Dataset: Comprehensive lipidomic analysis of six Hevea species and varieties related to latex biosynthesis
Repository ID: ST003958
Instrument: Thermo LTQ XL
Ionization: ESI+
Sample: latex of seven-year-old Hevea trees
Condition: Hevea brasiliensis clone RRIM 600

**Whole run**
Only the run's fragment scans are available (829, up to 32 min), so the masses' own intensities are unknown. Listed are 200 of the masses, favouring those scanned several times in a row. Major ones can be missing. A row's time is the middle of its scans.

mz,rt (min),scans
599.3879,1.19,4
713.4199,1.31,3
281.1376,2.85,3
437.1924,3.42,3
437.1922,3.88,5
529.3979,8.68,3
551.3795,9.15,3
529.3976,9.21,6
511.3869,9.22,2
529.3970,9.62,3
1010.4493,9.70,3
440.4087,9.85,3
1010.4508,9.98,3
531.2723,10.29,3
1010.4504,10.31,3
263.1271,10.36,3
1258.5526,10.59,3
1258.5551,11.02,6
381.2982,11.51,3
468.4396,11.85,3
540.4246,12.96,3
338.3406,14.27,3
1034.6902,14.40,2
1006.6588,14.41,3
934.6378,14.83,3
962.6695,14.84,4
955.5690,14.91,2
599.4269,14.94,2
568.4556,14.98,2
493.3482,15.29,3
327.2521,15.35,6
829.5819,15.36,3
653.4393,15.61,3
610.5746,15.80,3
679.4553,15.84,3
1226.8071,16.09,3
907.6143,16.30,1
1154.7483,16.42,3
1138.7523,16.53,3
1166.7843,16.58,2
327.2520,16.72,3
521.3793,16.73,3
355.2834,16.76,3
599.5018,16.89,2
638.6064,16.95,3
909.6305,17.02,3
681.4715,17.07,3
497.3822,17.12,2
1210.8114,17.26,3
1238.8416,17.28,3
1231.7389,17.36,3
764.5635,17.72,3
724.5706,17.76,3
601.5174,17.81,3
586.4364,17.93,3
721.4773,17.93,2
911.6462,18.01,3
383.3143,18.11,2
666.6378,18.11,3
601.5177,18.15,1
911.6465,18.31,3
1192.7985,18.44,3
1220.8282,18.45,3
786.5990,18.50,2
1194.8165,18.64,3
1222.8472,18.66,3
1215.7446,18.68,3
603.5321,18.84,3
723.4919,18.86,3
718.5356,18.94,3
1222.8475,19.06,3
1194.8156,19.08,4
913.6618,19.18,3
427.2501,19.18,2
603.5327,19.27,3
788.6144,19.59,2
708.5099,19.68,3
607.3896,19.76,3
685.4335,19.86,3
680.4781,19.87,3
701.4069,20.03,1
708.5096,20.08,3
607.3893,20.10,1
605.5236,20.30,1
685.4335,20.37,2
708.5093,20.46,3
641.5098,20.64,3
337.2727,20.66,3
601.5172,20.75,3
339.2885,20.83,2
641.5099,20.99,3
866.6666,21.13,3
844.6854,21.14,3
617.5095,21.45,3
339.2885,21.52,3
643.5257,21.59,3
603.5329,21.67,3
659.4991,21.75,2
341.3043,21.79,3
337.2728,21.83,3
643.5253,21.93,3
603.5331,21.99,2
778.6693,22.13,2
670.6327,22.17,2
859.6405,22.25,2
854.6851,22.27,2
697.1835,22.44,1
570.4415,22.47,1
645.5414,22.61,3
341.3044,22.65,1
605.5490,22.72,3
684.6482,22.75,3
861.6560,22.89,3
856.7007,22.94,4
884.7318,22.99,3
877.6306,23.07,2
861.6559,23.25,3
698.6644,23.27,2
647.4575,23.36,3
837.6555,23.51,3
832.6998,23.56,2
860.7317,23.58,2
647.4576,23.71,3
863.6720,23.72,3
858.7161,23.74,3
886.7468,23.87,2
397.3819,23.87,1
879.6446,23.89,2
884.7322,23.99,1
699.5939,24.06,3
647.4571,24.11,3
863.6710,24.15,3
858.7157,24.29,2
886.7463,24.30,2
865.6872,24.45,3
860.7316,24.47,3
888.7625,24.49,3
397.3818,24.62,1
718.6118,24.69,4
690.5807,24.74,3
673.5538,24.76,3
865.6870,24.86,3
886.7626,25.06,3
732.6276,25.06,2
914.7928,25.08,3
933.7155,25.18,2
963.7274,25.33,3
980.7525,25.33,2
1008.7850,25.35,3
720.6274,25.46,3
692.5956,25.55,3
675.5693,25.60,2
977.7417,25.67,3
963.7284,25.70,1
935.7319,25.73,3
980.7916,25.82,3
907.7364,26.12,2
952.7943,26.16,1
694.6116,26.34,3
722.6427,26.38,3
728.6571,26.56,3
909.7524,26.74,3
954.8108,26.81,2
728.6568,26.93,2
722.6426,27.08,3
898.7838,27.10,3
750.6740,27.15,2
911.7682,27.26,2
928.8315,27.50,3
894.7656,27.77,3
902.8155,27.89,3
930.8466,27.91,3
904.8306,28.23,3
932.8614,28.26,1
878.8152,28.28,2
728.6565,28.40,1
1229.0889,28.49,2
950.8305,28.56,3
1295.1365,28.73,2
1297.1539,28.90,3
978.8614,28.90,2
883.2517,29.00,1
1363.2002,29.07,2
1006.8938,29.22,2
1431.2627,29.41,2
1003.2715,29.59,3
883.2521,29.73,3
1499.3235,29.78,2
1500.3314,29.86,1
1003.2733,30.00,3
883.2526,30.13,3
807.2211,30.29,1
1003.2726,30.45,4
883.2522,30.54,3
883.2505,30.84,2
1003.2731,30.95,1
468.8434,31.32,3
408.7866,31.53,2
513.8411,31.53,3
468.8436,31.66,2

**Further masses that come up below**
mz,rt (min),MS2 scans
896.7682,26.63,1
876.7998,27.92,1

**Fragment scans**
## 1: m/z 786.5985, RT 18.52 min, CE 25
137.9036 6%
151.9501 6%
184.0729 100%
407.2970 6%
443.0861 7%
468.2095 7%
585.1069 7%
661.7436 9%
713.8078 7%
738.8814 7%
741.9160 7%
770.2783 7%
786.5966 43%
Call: Lipid: PC 36:2 (C44H84NO8P, [M+H]+).
Annotated peaks:
  184.0729: C5H15NO4P+
  786.5966: C44H85NO8P+ (precursor)

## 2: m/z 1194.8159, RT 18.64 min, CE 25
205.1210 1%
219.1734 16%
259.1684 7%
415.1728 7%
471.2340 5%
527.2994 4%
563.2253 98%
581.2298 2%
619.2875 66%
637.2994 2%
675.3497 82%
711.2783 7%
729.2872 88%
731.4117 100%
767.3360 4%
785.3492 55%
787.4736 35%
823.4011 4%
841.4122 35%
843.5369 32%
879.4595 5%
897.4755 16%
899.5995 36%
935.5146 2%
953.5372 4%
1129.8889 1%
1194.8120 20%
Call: Best structure, with high confidence: Antioxidant 1010, CC(C)(C)c1cc(CCC(=O)OCC(COC(=O)CCc2cc(C(C)(C)C)c(O)c(C(C)(C)C)c2)(COC(=O)CCc2cc(C(C)(C)C)c(O)c(C(C)(C)C)c2)COC(=O)CCc2cc(C(C)(C)C)c(O)c(C(C)(C)C)c2)cc(C(C)(C)C)c1O (C73H108O12, [M+NH4]+).
Annotated peaks:
  219.1734: C15H23O+
  259.1684: C17H23O2+
  415.1728: C23H27O7+
  471.2340: C27H35O7+
  675.3497: C40H51O9+
  729.2872: C41H45O12+
  731.4117: C44H59O9+
  785.3492: C45H53O12+
  787.4736: C48H67O9+
  841.4122: C49H61O12+
  843.5369: C52H75O9+
  897.4755: C53H69O12+
  899.5995: C56H83O9+
  1194.8120: C73H112NO12+ (precursor)

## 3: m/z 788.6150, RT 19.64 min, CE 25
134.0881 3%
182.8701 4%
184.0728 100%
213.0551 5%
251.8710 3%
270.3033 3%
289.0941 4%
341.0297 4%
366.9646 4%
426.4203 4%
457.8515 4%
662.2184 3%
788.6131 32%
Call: phosphatidylcholine; PC 36:1; C44H86NO8P; [M+H]+.
Annotated peaks:
  184.0728: C5H15NO4P+
  788.6131: C44H87NO8P+ (precursor)

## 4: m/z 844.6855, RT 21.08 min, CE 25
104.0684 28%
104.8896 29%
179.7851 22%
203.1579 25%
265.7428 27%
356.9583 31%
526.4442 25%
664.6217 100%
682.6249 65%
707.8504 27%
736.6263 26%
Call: Likely formula C48H93NO10 ([M+H]+, ion C48H94NO10+).

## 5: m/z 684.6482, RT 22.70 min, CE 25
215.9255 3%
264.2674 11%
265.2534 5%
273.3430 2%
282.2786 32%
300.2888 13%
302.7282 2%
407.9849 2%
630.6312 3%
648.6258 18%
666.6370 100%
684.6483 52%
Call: Tentatively the lipid Cer 42:0;O4 (C42H85NO5, [M+H]+).
Annotated peaks:
  264.2674: C18H34N+
  282.2786: C18H36NO+
  300.2888: C18H38NO2+
  648.6258: C42H82NO3+
  666.6370: C42H84NO4+
  684.6483: C42H86NO5+ (precursor)

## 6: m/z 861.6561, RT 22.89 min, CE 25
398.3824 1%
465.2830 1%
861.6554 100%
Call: [M+Na]+ of C53H90O7; a weak lead is CCCCCC=CCC=CCCCCCCCC(=O)OCC1OC(OC2CCC3(C)C(=CCC4C3CCC3(C)C(C(C)CCC(CC)C(C)C)CCC43)C2)C(O)C(O)C1O or something close to it. Class: Steroids and steroid derivatives. This ion alone may not settle the call.
Annotated peaks:
  465.2830: C26H41O7+
  861.6554: C53H90NaO7+ (precursor)

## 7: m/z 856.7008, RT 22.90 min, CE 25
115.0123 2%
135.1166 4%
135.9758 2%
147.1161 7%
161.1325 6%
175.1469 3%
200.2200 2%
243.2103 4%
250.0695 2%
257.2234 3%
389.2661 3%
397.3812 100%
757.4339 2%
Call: Comes out with scan 6, and the two masses fit one molecule, C53H90O7, as [M+Na]+ there and [M+NH4]+ here. So this ion is probably C53H94NO7+.
Structure candidates for C53H90O7 [M+NH4]+, most likely first:
  0.29 CCCCCC=CCC=CCCCCCCCC(=O)OCC1OC(OC2CCC3(C)C(=CCC4C3CCC3(C)C(C(C)CCC(CC)C(C)C)CCC43)C2)C(O)C(O)C1O
  0.07 CCCCCC=CCC=CCCCCCCCC(=O)OC1C(O)C(CO)OC(OC2CCC3(C)C(=CCC4C3CCC3(C)C(C(C)CCC(CC)C(C)C)CCC43)C2)C1O
  0.64 other
Annotated peaks:
  147.1161: C11H15+
  161.1325: C12H17+
  397.3812: C29H49+

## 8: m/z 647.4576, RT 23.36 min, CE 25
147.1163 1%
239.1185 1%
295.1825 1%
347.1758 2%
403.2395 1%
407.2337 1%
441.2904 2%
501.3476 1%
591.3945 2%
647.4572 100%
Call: Likely formula C42H63O3P ([M+H]+, ion C42H64O3P+).
Annotated peaks:
  147.1163: C11H15+
  347.1758: C20H28O3P+
  501.3476: C31H50O3P+
  591.3945: C38H56O3P+
  647.4572: C42H64O3P+ (precursor)

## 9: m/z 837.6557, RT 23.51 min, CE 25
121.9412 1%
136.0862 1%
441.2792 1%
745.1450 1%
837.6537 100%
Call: [M+Na]+ of C51H90O7; probably Sitoindoside I, CCCCCCCCCCCCCCCC(=O)OCC1OC(OC2CCC3(C)C(=CCC4C3CCC3(C)C(C(C)CCC(CC)C(C)C)CCC43)C2)C(O)C(O)C1O or a near isomer. This ion alone may not settle the call.
Annotated peaks:
  441.2792: C22H42NaO7+
  837.6537: C51H90NaO7+ (precursor)

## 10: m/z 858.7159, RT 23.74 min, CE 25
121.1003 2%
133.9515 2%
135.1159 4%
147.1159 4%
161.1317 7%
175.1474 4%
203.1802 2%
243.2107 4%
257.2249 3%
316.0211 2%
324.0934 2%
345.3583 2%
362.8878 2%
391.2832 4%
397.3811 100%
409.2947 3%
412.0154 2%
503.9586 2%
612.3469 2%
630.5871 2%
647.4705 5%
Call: [M+NH4]+ of C53H92O7: Sitoindoside II, CCCCCCCCC=CCCCCCCCC(=O)OCC1OC(OC2CCC3(C)C(=CCC4C3CCC3(C)C(C(C)CCC(CC)C(C)C)CCC43)C2)C(O)C(O)C1O, or an isomer much like it. Class: Steroids and steroid derivatives.
Structure candidates for C53H92O7 [M+NH4]+, most likely first:
  0.45 Sitoindoside II, CCCCCCCCC=CCCCCCCCC(=O)OCC1OC(OC2CCC3(C)C(=CCC4C3CCC3(C)C(C(C)CCC(CC)C(C)C)CCC43)C2)C(O)C(O)C1O
  0.55 other
Annotated peaks:
  135.1159: C10H15+
  147.1159: C11H15+
  161.1317: C12H17+
  397.3811: C29H49+

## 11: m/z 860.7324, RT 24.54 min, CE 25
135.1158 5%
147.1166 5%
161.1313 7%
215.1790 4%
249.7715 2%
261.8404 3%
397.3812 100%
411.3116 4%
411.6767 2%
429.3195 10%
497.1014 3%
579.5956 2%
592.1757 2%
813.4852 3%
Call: C53H94O7, [M+NH4]+: CCCCCCCCCCCCCCCCCC(=O)OCC1OC(OC2CCC3(C)C(=CCC4C3CCC3(C)C(C(C)CCC(CC)C(C)C)CCC43)C2)C(O)C(O)C1O or an isomer (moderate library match). Branching and double-bond position are not determined by this spectrum.
Annotated peaks:
  135.1158: C10H15+
  147.1166: C11H15+
  161.1313: C12H17+
  215.1790: C16H23+
  397.3812: C29H49+
  429.3195: C24H45O6+

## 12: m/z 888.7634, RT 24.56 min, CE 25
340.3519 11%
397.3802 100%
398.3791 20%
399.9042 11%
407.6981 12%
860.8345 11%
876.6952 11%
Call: [M+NH4]+ of C55H98O7; probably CCCCCCCCCCCCCCCCCCCC(=O)OCC1OC(OC2CCC3(C)C(=CCC4C3CCC3(C)C(C(C)CCC(CC)C(C)C)CCC43)C2)C(O)C(O)C1O or a near isomer. Class: Steroids and steroid derivatives.
Structure candidates for C55H98O7 [M+NH4]+, most likely first:
  0.12 CCCCCCCCCCCCCCCCCCCC(=O)OCC1OC(OC2CCC3(C)C(=CCC4C3CCC3(C)C(C(C)CCC(CC)C(C)C)CCC43)C2)C(O)C(O)C1O
  0.05 CCCCCCCCCCCCCCCCCCCC(=O)OC1C(CO)OC(OC2CCC3(C)C(=CCC4C3CCC3(C)C(C(C)CCC(CC)C(C)C)CCC43)C2)C(O)C1O
  0.83 other
Annotated peaks:
  397.3802: C29H49+

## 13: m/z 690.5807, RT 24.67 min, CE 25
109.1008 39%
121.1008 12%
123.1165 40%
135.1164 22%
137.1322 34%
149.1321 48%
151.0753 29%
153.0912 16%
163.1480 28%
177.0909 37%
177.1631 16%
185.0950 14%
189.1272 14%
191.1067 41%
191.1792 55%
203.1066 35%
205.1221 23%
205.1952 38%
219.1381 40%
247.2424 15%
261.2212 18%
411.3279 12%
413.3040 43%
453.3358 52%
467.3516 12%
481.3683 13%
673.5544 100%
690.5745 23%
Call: Likely formula C46H72O3 ([M+NH4]+, ion C46H76NO3+).
Structure candidates for C46H72O3 [M+NH4]+, most likely first:
  0.11 CCCCCC=CCC=CCCCCCCCC(=O)Oc1cc2c(c(C)c1C)OC(C)(CCC=C(C)CCC=C(C)CCC=C(C)C)CC2 (in silico)
  0.04 CCCCCC=CCC=CCCCCCCCC(=O)Oc1cc(C)c2c(c1C)CCC(C)(CCC=C(C)CCC=C(C)CCC=C(C)C)O2 (in silico)
  0.85 other
Annotated peaks:
  109.1008: C8H13+
  121.1008: C9H13+
  123.1165: C9H15+
  135.1164: C10H15+
  137.1322: C10H17+
  149.1321: C11H17+
  151.0753: C9H11O2+
  153.0912: C9H13O2+
  163.1480: C12H19+
  177.0909: C11H13O2+
  177.1631: C13H21+
  185.0950: C13H13O+
  189.1272: C13H17O+
  191.1067: C12H15O2+
  191.1792: C14H23+
  203.1066: C13H15O2+
  205.1221: C13H17O2+
  413.3040: C27H41O3+
  690.5745: C46H76NO3+ (precursor)

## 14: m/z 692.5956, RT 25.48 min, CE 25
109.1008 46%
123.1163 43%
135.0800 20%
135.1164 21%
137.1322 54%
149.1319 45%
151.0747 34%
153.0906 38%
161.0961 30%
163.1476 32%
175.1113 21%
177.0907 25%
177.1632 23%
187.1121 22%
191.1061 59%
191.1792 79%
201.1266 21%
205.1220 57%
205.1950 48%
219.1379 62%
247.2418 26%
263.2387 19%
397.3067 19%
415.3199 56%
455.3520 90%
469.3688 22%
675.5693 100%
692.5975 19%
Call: Likely formula C46H74O3 ([M+NH4]+, ion C46H78NO3+).
Structure candidates for C46H74O3 [M+NH4]+, most likely first:
  0.17 CCCCCCCCC=CCCCCCCCC(=O)Oc1cc2c(c(C)c1C)OC(C)(CCC=C(C)CCC=C(C)CCC=C(C)C)CC2 (in silico)
  0.04 CCCCCCCCC=CCCCCCCCC(=O)Oc1cc(C)c2c(c1C)CCC(C)(CCC=C(C)CCC=C(C)CCC=C(C)C)O2 (in silico)
  0.79 other
Annotated peaks:
  109.1008: C8H13+
  123.1163: C9H15+
  135.0800: C9H11O+
  135.1164: C10H15+
  137.1322: C10H17+
  149.1319: C11H17+
  151.0747: C9H11O2+
  153.0906: C9H13O2+
  161.0961: C11H13O+
  163.1476: C12H19+
  175.1113: C12H15O+
  177.0907: C11H13O2+
  177.1632: C13H21+
  191.1061: C12H15O2+
  191.1792: C14H23+
  201.1266: C14H17O+
  205.1220: C13H17O2+
  205.1950: C15H25+
  247.2418: C18H31+
  415.3199: C27H43O3+
  675.5693: C46H75O3+
  692.5975: C46H78NO3+ (precursor)

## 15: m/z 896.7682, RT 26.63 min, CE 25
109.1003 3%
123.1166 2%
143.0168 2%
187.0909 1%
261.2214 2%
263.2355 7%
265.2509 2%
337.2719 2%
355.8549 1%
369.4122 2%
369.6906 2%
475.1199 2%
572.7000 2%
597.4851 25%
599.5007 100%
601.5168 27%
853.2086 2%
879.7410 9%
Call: triacylglycerol; TG 54:6; C57H98O6; [M+NH4]+. Sum composition; the individual chains are not resolved.
Annotated peaks:
  263.2355: C18H31O+
  597.4851: C39H65O4+
  599.5007: C39H67O4+
  601.5168: C39H69O4+
  879.7410: C57H99O6+

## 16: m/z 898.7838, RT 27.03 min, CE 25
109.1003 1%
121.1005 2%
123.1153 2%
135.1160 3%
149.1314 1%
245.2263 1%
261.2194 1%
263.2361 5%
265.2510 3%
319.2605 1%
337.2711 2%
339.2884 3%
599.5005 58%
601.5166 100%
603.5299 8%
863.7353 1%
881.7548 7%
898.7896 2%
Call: triacylglycerol; TG 54:5; C57H100O6; [M+NH4]+. Sum composition; the individual chains are not resolved.
Annotated peaks:
  263.2361: C18H31O+
  599.5005: C39H67O4+
  601.5166: C39H69O4+
  603.5299: C39H71O4+
  881.7548: C57H101O6+
  898.7896: C57H104NO6+ (precursor)

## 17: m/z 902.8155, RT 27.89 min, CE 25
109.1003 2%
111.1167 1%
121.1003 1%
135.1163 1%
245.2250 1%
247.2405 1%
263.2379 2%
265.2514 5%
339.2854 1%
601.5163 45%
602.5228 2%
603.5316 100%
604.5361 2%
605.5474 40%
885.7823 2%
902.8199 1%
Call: Level 3: TG 54:3 | C57H104O6 | [M+NH4]+. Sum composition; the individual chains are not resolved.
Annotated peaks:
  265.2514: C18H33O+
  601.5163: C39H69O4+
  603.5316: C39H71O4+
  605.5474: C39H73O4+
  902.8199: C57H108NO6+ (precursor)

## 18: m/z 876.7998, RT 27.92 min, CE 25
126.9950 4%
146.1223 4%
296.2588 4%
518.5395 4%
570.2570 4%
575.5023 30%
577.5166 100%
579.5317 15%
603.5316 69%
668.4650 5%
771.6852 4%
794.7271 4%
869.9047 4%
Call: triacylglycerol; TG 52:2; C55H102O6; [M+NH4]+. Sum composition; the individual chains are not resolved.
Annotated peaks:
  575.5023: C37H67O4+
  577.5166: C37H69O4+
  579.5317: C37H71O4+
  603.5316: C39H71O4+

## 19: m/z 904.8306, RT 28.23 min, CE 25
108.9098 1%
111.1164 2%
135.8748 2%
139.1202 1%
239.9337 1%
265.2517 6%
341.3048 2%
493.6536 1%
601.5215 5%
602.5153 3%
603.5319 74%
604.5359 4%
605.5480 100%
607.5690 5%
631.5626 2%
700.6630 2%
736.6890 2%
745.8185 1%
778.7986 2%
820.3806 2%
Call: triacylglycerol; TG 54:2; C57H106O6; [M+NH4]+.
Annotated peaks:
  265.2517: C18H33O+
  603.5319: C39H71O4+
  605.5480: C39H73O4+

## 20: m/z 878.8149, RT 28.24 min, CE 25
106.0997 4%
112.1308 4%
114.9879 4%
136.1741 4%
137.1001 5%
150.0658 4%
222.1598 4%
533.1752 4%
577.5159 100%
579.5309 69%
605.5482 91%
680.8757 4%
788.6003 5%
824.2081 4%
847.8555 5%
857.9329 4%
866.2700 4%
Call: triacylglycerol; TG 52:1; C55H104O6; [M+NH4]+. Only the total of carbons and double bonds is known.
Annotated peaks:
  577.5159: C37H69O4+
  579.5309: C37H71O4+
  605.5482: C39H73O4+

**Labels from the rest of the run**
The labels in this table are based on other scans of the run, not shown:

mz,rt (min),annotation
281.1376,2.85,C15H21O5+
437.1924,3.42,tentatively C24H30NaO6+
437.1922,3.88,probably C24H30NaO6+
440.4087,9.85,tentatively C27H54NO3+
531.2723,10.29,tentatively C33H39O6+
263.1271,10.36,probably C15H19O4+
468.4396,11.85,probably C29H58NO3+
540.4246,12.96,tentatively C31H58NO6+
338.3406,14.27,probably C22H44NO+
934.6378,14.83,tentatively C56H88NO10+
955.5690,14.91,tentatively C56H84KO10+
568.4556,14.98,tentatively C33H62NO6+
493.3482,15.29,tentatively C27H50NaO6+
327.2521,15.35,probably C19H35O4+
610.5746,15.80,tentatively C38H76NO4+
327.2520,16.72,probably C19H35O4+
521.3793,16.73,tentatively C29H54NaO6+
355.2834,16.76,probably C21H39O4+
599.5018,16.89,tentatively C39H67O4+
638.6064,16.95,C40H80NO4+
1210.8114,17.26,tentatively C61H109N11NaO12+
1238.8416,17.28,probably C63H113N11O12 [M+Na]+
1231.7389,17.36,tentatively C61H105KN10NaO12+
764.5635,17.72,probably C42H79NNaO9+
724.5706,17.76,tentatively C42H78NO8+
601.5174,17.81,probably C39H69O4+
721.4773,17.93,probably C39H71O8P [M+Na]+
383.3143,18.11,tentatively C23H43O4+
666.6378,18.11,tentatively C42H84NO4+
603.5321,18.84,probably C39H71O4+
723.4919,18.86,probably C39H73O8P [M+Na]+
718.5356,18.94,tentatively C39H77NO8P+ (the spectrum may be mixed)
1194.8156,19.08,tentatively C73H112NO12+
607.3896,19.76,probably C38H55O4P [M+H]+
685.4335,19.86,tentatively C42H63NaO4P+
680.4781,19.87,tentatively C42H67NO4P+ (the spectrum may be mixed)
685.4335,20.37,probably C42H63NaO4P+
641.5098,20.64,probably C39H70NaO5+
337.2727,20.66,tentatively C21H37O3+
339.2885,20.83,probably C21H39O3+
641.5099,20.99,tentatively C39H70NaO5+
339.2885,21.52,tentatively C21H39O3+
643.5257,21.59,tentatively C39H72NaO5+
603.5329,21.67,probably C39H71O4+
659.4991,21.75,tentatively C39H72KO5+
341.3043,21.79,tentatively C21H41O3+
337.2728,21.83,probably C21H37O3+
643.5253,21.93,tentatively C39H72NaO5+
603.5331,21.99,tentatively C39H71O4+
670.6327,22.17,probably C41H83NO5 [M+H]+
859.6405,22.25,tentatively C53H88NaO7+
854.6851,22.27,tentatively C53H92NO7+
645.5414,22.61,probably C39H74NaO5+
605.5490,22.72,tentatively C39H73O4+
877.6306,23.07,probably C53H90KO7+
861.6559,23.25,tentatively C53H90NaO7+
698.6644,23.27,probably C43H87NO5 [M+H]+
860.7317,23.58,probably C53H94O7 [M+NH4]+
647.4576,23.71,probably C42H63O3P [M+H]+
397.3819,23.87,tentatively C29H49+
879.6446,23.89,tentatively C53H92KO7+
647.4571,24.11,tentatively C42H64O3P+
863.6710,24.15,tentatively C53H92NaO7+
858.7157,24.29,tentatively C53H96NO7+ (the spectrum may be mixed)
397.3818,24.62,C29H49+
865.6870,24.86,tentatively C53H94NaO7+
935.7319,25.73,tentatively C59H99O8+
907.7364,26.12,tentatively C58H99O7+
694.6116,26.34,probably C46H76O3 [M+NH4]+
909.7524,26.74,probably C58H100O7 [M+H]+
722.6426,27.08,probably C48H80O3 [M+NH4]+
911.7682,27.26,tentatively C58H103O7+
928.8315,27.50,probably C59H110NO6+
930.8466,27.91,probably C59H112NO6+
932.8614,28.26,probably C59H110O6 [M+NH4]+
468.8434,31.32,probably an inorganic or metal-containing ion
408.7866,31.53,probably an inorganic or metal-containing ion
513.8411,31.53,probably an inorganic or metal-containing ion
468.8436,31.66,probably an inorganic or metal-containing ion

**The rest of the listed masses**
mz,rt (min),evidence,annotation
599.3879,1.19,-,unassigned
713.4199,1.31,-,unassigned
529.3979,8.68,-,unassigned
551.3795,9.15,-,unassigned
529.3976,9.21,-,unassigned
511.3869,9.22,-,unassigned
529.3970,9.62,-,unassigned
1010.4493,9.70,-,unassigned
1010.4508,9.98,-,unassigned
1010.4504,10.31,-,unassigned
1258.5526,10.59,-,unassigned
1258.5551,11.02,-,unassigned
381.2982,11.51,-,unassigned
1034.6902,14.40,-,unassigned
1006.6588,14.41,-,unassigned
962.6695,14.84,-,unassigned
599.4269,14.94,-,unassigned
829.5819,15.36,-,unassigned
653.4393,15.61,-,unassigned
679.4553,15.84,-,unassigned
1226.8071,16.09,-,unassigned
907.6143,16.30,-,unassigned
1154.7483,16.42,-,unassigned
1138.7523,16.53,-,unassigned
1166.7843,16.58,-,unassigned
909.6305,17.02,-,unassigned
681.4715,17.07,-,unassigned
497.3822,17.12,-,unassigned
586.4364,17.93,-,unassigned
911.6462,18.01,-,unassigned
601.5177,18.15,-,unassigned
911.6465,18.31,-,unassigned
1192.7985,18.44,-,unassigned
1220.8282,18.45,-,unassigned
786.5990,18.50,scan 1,"PC 36:2, C44H84NO8P [M+H]+"
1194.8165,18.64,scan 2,"Antioxidant 1010, C73H108O12 [M+NH4]+, usually a lab contaminant"
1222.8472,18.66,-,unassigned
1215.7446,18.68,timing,"probably [M+K]+ of the molecule that gives 1194.8165 (Antioxidant 1010), usually a lab contaminant"
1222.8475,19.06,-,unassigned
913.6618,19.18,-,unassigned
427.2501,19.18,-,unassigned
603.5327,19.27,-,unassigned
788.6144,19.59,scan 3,"PC 36:1, C44H86NO8P [M+H]+"
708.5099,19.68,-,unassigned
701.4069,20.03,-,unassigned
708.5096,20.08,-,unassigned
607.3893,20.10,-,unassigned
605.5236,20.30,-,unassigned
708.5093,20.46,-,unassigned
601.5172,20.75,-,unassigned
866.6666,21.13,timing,probably [M+Na]+ of the molecule that gives 844.6854 (C48H93NO10)
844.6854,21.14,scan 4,probably C48H93NO10 [M+H]+
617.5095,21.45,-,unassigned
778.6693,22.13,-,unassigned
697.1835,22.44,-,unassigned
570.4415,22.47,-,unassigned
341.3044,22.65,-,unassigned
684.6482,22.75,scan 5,"tentatively Cer 42:0;O4, C42H85NO5 [M+H]+"
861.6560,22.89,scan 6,"tentatively CCCCCC=CCC=CCCCCCCCC(=O)OCC1OC(OC2CCC3(C)C(=CCC4C3CCC3(C)C(C(C)CCC(CC)C(C)C)CCC43)C2)C(O)C(O)C1O or an isomer, C53H90O7 [M+Na]+"
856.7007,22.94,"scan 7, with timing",probably [M+NH4]+ of the molecule that gives 861.6560 (C53H90O7)
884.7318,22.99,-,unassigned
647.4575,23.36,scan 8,probably C42H63O3P [M+H]+
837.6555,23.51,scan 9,"likely Sitoindoside I or an isomer, C51H90O7 [M+Na]+"
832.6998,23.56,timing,probably [M+NH4]+ of the molecule that gives 837.6555 (likely Sitoindoside I or an isomer)
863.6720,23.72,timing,probably [M+Na]+ of the molecule that gives 858.7161 (Sitoindoside II or an isomer)
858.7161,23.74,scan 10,"Sitoindoside II or an isomer, C53H92O7 [M+NH4]+"
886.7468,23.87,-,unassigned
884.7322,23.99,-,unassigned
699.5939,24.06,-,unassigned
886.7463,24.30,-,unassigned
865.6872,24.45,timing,probably [M+Na]+ of the molecule that gives 860.7316 (C53H94O7)
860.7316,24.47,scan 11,"tentatively CCCCCCCCCCCCCCCCCC(=O)OCC1OC(OC2CCC3(C)C(=CCC4C3CCC3(C)C(C(C)CCC(CC)C(C)C)CCC43)C2)C(O)C(O)C1O or an isomer, C53H94O7 [M+NH4]+"
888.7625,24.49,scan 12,"likely CCCCCCCCCCCCCCCCCCCC(=O)OCC1OC(OC2CCC3(C)C(=CCC4C3CCC3(C)C(C(C)CCC(CC)C(C)C)CCC43)C2)C(O)C(O)C1O or an isomer, C55H98O7 [M+NH4]+"
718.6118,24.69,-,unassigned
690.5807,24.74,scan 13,probably C46H72O3 [M+NH4]+
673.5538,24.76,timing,probably [M+H]+ of the molecule that gives 690.5807 (C46H72O3)
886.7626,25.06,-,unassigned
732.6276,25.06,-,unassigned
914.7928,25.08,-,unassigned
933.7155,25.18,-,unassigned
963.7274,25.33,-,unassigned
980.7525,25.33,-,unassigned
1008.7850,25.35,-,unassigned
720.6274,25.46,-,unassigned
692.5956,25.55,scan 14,probably C46H74O3 [M+NH4]+
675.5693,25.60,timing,probably [M+H]+ of the molecule that gives 692.5956 (C46H74O3)
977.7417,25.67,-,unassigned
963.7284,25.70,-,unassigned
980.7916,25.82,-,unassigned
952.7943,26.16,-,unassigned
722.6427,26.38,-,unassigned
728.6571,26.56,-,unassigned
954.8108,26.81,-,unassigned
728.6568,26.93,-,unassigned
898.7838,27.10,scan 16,"TG 54:5, C57H100O6 [M+NH4]+"
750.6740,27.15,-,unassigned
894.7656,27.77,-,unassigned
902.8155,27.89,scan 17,"TG 54:3, C57H104O6 [M+NH4]+"
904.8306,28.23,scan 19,"TG 54:2, C57H106O6 [M+NH4]+"
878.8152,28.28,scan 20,"TG 52:1, C55H104O6 [M+NH4]+"
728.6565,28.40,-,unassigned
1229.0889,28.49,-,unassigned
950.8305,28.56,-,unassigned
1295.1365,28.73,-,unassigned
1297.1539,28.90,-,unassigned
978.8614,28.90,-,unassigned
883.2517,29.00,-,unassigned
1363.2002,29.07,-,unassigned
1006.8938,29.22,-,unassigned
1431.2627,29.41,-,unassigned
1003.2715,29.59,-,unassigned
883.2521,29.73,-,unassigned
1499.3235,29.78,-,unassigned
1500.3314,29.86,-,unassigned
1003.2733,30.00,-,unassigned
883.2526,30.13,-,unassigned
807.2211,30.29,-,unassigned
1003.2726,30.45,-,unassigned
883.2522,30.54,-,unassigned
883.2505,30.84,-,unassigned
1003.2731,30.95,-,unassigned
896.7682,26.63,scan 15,"TG 54:6, C57H98O6 [M+NH4]+"
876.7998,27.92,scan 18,"TG 52:2, C55H102O6 [M+NH4]+"

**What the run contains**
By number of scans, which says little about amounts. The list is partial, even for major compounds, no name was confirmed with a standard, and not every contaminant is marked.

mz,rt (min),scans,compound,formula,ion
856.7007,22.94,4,tentatively CCCCCC=CCC=CCCCCCCCC(=O)OCC1OC(OC2CCC3(C)C(=CCC4C3CCC3(C)C(C(C)CCC(CC)C(C)C)CCC43)C2)C(O)C(O)C1O or an isomer,C53H90O7,probably [M+NH4]+
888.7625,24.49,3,likely CCCCCCCCCCCCCCCCCCCC(=O)OCC1OC(OC2CCC3(C)C(=CCC4C3CCC3(C)C(C(C)CCC(CC)C(C)C)CCC43)C2)C(O)C(O)C1O or an isomer,C55H98O7,[M+NH4]+
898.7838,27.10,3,TG 54:5,C57H100O6,[M+NH4]+
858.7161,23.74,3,Sitoindoside II or an isomer,C53H92O7,[M+NH4]+
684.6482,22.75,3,tentatively Cer 42:0;O4,C42H85NO5,[M+H]+
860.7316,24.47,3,tentatively CCCCCCCCCCCCCCCCCC(=O)OCC1OC(OC2CCC3(C)C(=CCC4C3CCC3(C)C(C(C)CCC(CC)C(C)C)CCC43)C2)C(O)C(O)C1O or an isomer,C53H94O7,[M+NH4]+
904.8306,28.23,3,TG 54:2,C57H106O6,[M+NH4]+
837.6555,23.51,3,likely Sitoindoside I or an isomer,C51H90O7,[M+Na]+
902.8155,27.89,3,TG 54:3,C57H104O6,[M+NH4]+
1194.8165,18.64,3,"Antioxidant 1010, usually a lab contaminant",C73H108O12,[M+NH4]+
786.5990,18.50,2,PC 36:2,C44H84NO8P,[M+H]+
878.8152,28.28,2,TG 52:1,C55H104O6,[M+NH4]+
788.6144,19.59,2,PC 36:1,C44H86NO8P,[M+H]+
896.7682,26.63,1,TG 54:6,C57H98O6,[M+NH4]+
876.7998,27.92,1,TG 52:2,C55H102O6,[M+NH4]+